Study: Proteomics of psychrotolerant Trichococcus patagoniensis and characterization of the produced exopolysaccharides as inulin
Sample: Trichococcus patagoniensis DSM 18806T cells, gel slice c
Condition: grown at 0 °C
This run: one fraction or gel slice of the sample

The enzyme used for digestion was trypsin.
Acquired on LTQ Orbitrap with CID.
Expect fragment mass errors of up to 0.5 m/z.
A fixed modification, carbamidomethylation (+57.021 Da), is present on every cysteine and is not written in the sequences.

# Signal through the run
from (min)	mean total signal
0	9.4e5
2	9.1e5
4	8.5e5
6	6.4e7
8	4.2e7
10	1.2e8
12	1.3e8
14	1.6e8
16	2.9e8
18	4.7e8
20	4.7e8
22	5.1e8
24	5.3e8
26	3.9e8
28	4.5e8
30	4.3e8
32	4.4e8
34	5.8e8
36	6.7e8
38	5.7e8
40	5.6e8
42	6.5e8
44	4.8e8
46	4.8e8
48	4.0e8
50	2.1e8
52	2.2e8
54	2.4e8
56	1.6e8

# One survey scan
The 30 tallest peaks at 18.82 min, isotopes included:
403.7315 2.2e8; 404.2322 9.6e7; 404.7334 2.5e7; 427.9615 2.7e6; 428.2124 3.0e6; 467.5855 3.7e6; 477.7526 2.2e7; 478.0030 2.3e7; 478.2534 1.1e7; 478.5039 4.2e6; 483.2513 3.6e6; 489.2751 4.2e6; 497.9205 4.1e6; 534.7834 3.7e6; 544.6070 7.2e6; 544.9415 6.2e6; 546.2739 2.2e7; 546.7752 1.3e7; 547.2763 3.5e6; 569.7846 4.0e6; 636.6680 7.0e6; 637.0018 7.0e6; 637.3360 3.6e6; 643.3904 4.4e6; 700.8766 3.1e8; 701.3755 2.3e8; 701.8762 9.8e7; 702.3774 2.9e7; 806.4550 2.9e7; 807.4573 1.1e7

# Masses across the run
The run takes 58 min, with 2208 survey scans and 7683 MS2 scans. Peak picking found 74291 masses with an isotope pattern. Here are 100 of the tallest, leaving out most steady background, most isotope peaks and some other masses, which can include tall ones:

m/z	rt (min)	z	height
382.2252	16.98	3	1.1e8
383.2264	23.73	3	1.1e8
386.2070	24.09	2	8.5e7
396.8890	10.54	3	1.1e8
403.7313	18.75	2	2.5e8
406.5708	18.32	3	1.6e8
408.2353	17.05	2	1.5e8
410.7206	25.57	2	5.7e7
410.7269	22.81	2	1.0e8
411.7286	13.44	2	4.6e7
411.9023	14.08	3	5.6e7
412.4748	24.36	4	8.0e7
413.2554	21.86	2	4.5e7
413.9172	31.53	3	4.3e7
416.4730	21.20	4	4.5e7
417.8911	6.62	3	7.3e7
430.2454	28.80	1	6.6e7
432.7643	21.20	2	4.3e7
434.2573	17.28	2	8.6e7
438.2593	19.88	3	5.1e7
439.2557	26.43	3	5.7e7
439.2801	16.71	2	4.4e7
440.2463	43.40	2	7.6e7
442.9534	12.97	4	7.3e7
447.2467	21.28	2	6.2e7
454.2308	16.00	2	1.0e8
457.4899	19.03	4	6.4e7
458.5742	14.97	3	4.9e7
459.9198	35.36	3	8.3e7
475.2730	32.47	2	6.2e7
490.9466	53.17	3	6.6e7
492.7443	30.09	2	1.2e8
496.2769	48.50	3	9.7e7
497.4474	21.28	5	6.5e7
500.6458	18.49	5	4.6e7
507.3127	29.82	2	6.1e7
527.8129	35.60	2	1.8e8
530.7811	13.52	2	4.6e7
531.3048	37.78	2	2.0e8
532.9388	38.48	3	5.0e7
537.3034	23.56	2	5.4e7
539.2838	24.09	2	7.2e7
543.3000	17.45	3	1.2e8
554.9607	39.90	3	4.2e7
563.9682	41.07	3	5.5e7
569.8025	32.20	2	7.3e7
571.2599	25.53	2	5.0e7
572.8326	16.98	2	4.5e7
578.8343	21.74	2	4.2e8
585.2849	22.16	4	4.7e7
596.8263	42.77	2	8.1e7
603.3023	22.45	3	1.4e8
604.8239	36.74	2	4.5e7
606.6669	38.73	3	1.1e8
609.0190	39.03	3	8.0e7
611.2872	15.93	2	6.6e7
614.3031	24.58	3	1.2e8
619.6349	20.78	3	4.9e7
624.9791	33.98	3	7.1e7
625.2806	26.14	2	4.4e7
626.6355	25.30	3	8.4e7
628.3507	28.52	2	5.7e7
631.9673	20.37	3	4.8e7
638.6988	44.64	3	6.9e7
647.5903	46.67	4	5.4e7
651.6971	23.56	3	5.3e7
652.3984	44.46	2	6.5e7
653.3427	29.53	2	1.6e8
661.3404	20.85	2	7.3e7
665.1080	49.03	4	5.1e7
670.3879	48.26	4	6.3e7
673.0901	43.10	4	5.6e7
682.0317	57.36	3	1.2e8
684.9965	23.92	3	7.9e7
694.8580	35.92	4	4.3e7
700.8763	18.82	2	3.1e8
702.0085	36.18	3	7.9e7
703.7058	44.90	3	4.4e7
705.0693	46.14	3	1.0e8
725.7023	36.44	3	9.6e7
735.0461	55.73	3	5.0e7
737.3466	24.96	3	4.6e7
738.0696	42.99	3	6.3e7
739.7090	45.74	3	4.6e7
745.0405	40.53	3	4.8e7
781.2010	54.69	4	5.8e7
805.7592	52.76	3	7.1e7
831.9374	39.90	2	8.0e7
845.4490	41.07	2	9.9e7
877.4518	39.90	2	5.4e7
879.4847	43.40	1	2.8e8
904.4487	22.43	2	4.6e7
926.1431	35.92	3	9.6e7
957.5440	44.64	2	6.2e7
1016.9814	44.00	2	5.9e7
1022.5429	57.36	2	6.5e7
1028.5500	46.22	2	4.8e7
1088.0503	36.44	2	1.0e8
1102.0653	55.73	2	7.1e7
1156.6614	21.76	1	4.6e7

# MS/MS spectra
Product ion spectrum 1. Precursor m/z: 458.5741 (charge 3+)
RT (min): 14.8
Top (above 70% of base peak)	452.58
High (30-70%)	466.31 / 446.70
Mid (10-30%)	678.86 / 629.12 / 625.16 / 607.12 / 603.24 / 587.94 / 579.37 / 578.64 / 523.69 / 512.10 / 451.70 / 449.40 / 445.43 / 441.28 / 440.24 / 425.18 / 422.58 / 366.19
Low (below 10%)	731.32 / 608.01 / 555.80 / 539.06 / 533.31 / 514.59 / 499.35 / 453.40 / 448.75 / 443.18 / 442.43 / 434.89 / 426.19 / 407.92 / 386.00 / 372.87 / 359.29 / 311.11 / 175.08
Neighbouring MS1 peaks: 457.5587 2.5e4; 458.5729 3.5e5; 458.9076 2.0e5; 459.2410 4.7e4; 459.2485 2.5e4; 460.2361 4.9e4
Fragment assignments: 175.08: y1, 359.29: y3, 603.24: y5, 731.32: y6, 366.19: y6(2+), 466.31: y8(2+), 523.69: y9(2+), 587.94: y10(2+), 443.18: b4, 311.11: b3-NH3, 425.18: b4-H2O, 434.89: b8-H2O(2+), 499.35: b9-H2O(2+), 452.58: precursor-H2O(3+)
Assignment: QAQDSIKDEAIR
P(correct): 0.99
From: Small ribosomal subunit protein uS2 (rpsB, A0A2T5IKB4)

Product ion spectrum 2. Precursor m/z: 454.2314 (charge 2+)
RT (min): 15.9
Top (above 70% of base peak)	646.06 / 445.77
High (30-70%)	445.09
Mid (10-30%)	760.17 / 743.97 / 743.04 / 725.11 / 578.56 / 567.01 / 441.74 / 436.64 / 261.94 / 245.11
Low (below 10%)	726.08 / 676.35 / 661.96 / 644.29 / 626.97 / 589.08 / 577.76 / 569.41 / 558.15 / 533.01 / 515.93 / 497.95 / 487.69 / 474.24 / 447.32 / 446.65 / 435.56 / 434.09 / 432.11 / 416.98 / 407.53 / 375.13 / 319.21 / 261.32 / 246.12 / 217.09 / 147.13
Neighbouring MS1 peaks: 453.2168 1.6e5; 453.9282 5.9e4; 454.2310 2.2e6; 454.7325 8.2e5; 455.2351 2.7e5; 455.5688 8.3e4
Fragment assignments: 147.13: y1, 375.13: y3, 474.24: y4, 589.08: y5, 646.06: y6, 760.17: y7, 261.94: b2, 434.09: b4, 533.01: b5, 661.96: b6, 245.11: b2-NH3, 416.98: b4-NH3, 515.93: b5-NH3, 743.04: b7-H2O or y7-NH3, 445.09: precursor-H2O(2+)
Assignment: FNGDVEVK
P(correct): 0.99
From: Glyceraldehyde-3-phosphate dehydrogenase (C8U37_105161, A0A2T5IN64)

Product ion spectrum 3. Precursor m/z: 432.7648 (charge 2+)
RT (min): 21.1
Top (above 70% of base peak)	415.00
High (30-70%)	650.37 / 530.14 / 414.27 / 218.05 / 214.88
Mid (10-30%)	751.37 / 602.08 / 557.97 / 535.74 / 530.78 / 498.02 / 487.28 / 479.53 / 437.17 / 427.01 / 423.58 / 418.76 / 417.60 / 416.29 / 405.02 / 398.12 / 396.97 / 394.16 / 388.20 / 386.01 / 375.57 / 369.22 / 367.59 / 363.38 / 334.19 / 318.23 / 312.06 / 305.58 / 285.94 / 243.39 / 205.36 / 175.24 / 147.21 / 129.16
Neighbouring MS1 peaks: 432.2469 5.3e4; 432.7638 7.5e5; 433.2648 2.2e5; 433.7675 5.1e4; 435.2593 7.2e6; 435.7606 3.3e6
Fragment assignments: 147.21: y1, 650.37: y6, 751.37: y7, 214.88: b2, 285.94: b3, 423.58: precursor-H2O(2+)
Assignment: LTAVIYGK
P(correct): 0.90
From: Large ribosomal subunit protein bL25 (rplY, A0A2T5IE17)

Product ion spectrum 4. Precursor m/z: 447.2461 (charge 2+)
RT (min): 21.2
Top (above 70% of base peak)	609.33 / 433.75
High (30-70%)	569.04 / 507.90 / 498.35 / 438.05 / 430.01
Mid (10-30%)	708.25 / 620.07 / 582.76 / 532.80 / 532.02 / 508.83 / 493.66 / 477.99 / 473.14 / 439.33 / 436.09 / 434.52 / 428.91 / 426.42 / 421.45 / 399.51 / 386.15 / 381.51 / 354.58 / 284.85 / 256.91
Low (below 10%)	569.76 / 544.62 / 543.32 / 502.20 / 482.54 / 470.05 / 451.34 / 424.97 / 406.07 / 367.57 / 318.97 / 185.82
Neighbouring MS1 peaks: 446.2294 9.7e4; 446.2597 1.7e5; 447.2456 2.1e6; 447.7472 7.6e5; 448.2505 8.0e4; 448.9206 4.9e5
Fragment assignments: 507.90: y4, 609.33: y5, 708.25: y6, 354.58: y6(2+), 185.82: b3, 284.85: b4, 386.15: b5, 473.14: b6, 620.07: b7, 438.05: precursor-H2O(2+), 508.83: y4+i
Assignment: GGAVTSFVR
P(correct): 0.95
From: Elongation factor Ts (tsf, A0A2T5IK99)

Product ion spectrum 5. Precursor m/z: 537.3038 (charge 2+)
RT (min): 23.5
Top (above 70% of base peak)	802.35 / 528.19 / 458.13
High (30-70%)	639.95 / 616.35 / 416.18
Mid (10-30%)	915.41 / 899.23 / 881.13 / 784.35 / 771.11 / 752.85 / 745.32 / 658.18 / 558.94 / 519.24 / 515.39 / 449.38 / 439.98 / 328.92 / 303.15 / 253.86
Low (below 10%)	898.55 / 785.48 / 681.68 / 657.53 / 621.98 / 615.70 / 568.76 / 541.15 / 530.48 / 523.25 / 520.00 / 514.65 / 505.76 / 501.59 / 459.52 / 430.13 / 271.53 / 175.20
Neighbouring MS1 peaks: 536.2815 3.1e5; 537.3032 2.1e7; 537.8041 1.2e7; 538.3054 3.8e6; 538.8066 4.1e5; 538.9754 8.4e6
Fragment assignments: 175.20: y1, 303.15: y2, 416.18: y3, 515.39: y4, 616.35: y5, 745.32: y6, 802.35: y7, 915.41: y8, 501.59: y9(2+), 328.92: b4, 458.13: b5, 558.94: b6, 658.18: b7, 771.11: b8, 899.23: b9, 784.35: y7-H2O, 898.55: y8-NH3, 449.38: y8-H2O(2+), 253.86: b3-H2O, 439.98: b5-H2O, 541.15: b6-H2O, 430.13: a5, 528.19: precursor-H2O(2+), 785.48: y7-H2O+i
Assignment: ASIGETVLQR
P(correct): 0.99
From: Foldase protein PrsA (prsA, A0A2T5IQV6)

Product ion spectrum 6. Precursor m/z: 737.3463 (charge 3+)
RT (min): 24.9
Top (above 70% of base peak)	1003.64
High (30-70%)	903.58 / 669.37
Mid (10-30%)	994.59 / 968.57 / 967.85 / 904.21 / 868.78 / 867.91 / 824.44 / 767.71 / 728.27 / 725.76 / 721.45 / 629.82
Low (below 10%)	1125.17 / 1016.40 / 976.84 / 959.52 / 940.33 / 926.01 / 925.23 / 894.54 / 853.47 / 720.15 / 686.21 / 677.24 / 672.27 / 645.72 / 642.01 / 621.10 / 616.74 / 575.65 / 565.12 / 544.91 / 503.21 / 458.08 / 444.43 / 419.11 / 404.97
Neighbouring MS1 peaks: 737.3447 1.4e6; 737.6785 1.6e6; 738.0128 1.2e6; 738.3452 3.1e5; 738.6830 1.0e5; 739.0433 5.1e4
Fragment assignments: 767.71: y13(2+), 824.44: y14(2+), 867.91: y15(2+), 903.58: y16(2+), 967.85: y17(2+), 1003.64: y18(2+), 669.37: y18(3+), 677.24: b7, 994.59: y18-H2O(2+)
Assignment: GFAEASNYAAIDNAPEERER
P(correct): 0.90
From: Elongation factor Tu (tuf, A0A2T5IP87)

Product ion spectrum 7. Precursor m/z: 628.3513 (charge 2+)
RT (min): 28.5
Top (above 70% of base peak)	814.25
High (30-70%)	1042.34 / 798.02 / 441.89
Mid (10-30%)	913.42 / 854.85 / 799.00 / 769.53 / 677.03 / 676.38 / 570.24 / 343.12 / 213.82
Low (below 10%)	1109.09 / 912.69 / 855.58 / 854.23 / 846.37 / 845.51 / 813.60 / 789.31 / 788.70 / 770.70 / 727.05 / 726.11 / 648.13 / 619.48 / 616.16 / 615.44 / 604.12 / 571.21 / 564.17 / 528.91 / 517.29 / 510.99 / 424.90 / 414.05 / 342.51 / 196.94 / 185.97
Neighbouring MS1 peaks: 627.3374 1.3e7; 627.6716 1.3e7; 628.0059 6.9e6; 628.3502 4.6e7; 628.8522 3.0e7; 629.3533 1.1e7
Fragment assignments: 517.29: y4, 604.12: y5, 814.25: y7, 913.42: y8, 1042.34: y9, 213.82: b2, 343.12: b3, 441.89: b4, 196.94: b2-NH3, 424.90: b4-NH3, 185.97: a2, 414.05: a4
Assignment: NVEVPISQLEK
P(correct): 0.99
From: Glutamine synthetase (C8U37_111101, A0A2T5IJL2)

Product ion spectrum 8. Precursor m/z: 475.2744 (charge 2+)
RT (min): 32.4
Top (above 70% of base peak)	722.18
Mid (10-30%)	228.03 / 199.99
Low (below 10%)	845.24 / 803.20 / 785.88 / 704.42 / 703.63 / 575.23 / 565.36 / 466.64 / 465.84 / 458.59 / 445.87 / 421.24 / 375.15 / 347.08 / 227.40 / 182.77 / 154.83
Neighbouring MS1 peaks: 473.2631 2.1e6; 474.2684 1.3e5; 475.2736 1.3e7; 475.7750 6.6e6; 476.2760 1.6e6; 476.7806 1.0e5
Fragment assignments: 575.23: y5, 722.18: y6, 228.03: b2, 375.15: b3, 803.20: b7, 199.99: a2, 347.08: a3
Assignment: NIFETVVK
P(correct): 0.99
From: Glucose-6-phosphate isomerase (pgi, A0A2T5IJ61)

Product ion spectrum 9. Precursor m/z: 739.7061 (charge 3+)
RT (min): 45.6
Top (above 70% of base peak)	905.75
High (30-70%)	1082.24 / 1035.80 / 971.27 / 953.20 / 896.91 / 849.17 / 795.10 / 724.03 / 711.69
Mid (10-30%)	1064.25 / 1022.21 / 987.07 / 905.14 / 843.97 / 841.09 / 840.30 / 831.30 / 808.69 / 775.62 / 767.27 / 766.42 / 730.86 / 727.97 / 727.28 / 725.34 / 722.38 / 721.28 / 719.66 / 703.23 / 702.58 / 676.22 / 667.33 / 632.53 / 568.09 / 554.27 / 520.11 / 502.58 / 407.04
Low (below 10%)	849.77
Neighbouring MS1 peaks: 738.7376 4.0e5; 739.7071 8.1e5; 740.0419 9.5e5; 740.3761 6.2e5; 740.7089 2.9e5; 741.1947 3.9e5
Fragment assignments: 407.04: y3, 520.11: y4, 724.03: y6, 795.10: y7, 953.20: y9, 1082.24: y10, 1022.21: b11, 568.09: b12(2+), 632.53: b13(2+), 676.22: b14(2+), 711.69: b15(2+), 775.62: b17(2+), 849.17: b18(2+), 905.75: b19(2+), 971.27: b20(2+), 1035.80: b21(2+), 502.58: b11-H2O(2+), 702.58: b15-H2O(2+), 840.30: b18-H2O(2+), 896.91: b19-H2O(2+), 667.33: b14-H2O(2+) or y5, 1064.25: y10-H2O or y21-H2O(2+)
Assignment: AHASNVGIASNLESAAGFLMEK
P(correct): 0.99
From: Phosphoglycerate kinase (pgk, A0A2T5IN96)

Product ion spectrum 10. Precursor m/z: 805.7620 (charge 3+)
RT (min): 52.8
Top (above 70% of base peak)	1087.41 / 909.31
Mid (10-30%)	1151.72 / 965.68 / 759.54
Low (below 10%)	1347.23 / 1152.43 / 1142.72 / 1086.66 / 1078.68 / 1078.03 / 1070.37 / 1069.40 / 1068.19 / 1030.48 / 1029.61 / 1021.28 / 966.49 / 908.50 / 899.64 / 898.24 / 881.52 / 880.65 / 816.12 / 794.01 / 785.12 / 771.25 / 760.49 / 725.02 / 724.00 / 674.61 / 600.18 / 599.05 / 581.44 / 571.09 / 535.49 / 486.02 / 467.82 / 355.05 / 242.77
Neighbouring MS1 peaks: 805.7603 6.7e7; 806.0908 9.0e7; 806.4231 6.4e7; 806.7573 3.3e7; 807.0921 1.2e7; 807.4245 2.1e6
Fragment assignments: 1069.40: y9, 674.61: y11(2+), 724.00: y12(2+), 759.54: y13(2+), 816.12: y14(2+), 880.65: y15(2+), 909.31: y16(2+), 965.68: y17(2+), 1029.61: y18(2+), 1087.41: y19(2+), 1151.72: y20(2+), 486.02: b4, 599.05: b5, 898.24: b8, 1021.28: b18(2+), 1078.03: y19-H2O(2+), 600.18: b5+i, 1070.37: y9+i
Assignment: IEDQLGELAVYDGLKSFYNLK
P(correct): 0.99
From: Enolase (eno, A0A2T5IN80)

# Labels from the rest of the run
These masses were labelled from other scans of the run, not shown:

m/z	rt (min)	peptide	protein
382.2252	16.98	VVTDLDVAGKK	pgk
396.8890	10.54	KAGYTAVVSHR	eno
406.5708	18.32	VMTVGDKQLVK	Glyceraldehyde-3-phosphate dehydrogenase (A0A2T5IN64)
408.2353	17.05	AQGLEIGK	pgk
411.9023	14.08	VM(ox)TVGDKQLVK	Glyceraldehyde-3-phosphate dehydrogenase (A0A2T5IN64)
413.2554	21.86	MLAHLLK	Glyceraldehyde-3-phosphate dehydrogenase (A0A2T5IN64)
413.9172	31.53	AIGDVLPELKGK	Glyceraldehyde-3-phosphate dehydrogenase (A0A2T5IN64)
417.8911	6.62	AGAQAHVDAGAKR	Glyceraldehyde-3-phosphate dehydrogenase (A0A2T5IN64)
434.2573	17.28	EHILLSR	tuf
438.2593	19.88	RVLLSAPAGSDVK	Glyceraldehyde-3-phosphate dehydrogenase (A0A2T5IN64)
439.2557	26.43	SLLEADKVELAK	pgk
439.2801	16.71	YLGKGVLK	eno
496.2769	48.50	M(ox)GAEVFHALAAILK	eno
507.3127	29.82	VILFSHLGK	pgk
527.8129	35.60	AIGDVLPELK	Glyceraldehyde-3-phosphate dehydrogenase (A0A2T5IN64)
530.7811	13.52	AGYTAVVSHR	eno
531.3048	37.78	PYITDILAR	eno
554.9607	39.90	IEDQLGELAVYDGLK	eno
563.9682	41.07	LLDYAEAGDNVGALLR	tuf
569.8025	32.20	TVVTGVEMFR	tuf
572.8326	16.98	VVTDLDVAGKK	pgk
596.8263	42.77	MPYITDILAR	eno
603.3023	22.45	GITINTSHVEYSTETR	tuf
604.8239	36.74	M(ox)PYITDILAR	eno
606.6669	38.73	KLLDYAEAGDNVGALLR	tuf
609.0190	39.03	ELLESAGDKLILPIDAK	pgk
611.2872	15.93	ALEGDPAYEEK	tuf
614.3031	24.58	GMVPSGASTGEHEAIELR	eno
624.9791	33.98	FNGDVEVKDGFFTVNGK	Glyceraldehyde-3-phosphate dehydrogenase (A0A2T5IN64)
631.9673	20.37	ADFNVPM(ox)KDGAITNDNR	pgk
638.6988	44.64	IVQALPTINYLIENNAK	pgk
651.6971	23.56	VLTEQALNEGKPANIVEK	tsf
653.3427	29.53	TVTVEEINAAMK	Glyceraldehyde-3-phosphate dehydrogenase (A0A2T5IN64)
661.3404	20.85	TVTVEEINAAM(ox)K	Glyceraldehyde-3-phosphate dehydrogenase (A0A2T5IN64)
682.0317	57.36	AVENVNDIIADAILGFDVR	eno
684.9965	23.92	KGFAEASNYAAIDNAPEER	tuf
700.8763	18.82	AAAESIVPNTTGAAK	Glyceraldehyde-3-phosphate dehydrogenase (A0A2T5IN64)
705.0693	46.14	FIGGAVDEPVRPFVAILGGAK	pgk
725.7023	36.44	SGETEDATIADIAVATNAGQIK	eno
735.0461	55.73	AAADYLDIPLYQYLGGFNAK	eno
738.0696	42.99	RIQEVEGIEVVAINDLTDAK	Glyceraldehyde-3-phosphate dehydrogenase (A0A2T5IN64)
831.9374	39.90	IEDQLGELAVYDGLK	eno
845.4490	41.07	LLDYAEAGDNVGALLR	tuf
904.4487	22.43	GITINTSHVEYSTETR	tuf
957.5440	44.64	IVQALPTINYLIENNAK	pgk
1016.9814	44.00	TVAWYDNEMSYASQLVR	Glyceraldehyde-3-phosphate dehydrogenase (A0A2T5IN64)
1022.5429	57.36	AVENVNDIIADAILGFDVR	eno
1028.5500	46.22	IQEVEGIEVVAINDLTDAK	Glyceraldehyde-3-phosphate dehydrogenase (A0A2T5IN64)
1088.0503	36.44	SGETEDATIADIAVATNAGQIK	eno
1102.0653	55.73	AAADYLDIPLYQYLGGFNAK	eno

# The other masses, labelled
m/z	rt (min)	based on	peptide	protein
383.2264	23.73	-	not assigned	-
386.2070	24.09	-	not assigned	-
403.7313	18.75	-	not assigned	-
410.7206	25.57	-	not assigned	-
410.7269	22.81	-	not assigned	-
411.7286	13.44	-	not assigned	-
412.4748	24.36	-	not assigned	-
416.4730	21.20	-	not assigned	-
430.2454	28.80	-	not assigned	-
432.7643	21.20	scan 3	LTAVIYGK	rplY
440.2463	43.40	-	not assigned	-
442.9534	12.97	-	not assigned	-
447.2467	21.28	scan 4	GGAVTSFVR	tsf
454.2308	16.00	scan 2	FNGDVEVK	Glyceraldehyde-3-phosphate dehydrogenase (A0A2T5IN64)
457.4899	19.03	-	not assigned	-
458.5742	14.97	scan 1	QAQDSIKDEAIR	rpsB
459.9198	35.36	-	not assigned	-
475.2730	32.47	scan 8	NIFETVVK	pgi
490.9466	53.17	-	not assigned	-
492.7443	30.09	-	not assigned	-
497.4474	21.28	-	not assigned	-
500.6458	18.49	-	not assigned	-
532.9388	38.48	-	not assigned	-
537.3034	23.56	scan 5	ASIGETVLQR	prsA
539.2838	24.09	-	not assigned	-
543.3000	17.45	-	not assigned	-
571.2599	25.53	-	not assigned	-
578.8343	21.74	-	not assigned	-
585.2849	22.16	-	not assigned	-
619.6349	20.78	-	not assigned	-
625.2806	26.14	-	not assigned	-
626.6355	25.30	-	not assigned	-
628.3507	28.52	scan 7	NVEVPISQLEK	Glutamine synthetase (A0A2T5IJL2)
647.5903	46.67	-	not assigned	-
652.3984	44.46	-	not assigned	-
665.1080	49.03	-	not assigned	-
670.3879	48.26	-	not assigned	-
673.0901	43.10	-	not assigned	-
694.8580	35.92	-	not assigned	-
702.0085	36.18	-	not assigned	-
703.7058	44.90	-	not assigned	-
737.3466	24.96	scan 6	GFAEASNYAAIDNAPEERER	tuf
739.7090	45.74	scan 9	AHASNVGIASNLESAAGFLMEK	pgk
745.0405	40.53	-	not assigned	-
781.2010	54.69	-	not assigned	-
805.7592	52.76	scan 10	IEDQLGELAVYDGLKSFYNLK	eno
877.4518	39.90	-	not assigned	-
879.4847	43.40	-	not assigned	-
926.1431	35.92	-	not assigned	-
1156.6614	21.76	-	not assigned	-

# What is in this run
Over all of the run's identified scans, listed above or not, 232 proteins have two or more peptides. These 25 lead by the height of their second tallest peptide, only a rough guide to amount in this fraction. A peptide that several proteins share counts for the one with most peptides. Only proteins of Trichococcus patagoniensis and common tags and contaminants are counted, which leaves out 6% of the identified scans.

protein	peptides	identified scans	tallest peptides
Glyceraldehyde-3-phosphate dehydrogenase (C8U37_105161, A0A2T5IN64)	40	126	3.1e8 2.1e8 1.8e8
Enolase (eno, A0A2T5IN80)	58	139	2.0e8 1.2e8 1.2e8
Elongation factor Tu (tuf, A0A2T5IP87)	37	81	1.6e8 1.1e8 1.1e8
Phosphoglycerate kinase (pgk, A0A2T5IN96)	40	71	1.5e8 1.0e8 8.0e7
Elongation factor Ts (tsf, A0A2T5IK99)	20	32	6.2e7 5.3e7 2.5e7
6-phosphogluconate dehydrogenase, decarboxylating (C8U37_10721, A0A2T5ILF1)	26	37	4.2e7 4.1e7 3.1e7
Glucose-6-phosphate isomerase (pgi, A0A2T5IJ61)	26	35	6.2e7 3.2e7 2.7e7
Ketol-acid reductoisomerase (NADP(+)) (ilvC, A0A2T5IKW6)	26	42	4.0e7 3.1e7 1.8e7
Glutamine synthetase (C8U37_111101, A0A2T5IJL2)	29	39	5.7e7 2.8e7 2.0e7
Amino acid/amide ABC transporter substrate-binding protein (HAAT family) (C8U37_106109, A0A2T5IMD8)	10	12	2.9e7 2.7e7 5.0e6
Small ribosomal subunit protein uS2 (rpsB, A0A2T5IKB4)	14	17	4.9e7 2.5e7 1.4e7
Large ribosomal subunit protein uL2 (rplB, A0A2T5IPC1)	23	36	3.3e7 2.2e7 2.1e7
DEAD-box ATP-dependent RNA helicase CshB (cshB, A0A2T5ILC8)	22	29	3.8e7 2.2e7 1.0e7
Foldase protein PrsA (prsA, A0A2T5IQV6)	2	2	5.4e7 2.2e7
Catabolite control protein A (C8U37_109115, A0A2T5IKK2)	23	42	2.6e7 1.8e7 1.8e7
SSU ribosomal protein S1P (C8U37_10772, A0A2T5ILJ9)	21	27	4.1e7 1.7e7 1.4e7
ATP-dependent 6-phosphofructokinase (pfkA, A0A2T5ILH8)	13	15	2.0e7 1.6e7 1.4e7
Formate acetyltransferase (C8U37_10827, A0A2T5IKY9)	23	36	2.0e7 1.5e7 8.5e6
Large ribosomal subunit protein bL25 (rplY, A0A2T5IE17)	15	18	4.3e7 1.4e7 1.2e7
Zinc transport system substrate-binding protein (C8U37_1051, A0A2T5IMP8)	5	9	2.0e7 1.4e7 3.0e6
DNA-directed RNA polymerase subunit alpha (rpoA, A0A2T5IP77)	13	18	1.6e7 1.3e7 1.2e7
PTS system mannose-specific EIIAB component (C8U37_10881, A0A2T5IL11)	14	17	1.3e7 1.3e7 9.0e6
ATP synthase subunit beta (atpD, A0A2T5IN88)	8	11	1.5e7 1.3e7 3.9e6
Zn/Cd-binding protein ZinT (C8U37_102151, A0A2T5IQG2)	3	4	1.3e7 1.3e7 3.9e6
Adenylosuccinate lyase (C8U37_11340, A0A2T5IIG7)	20	29	1.7e7 1.0e7 7.4e6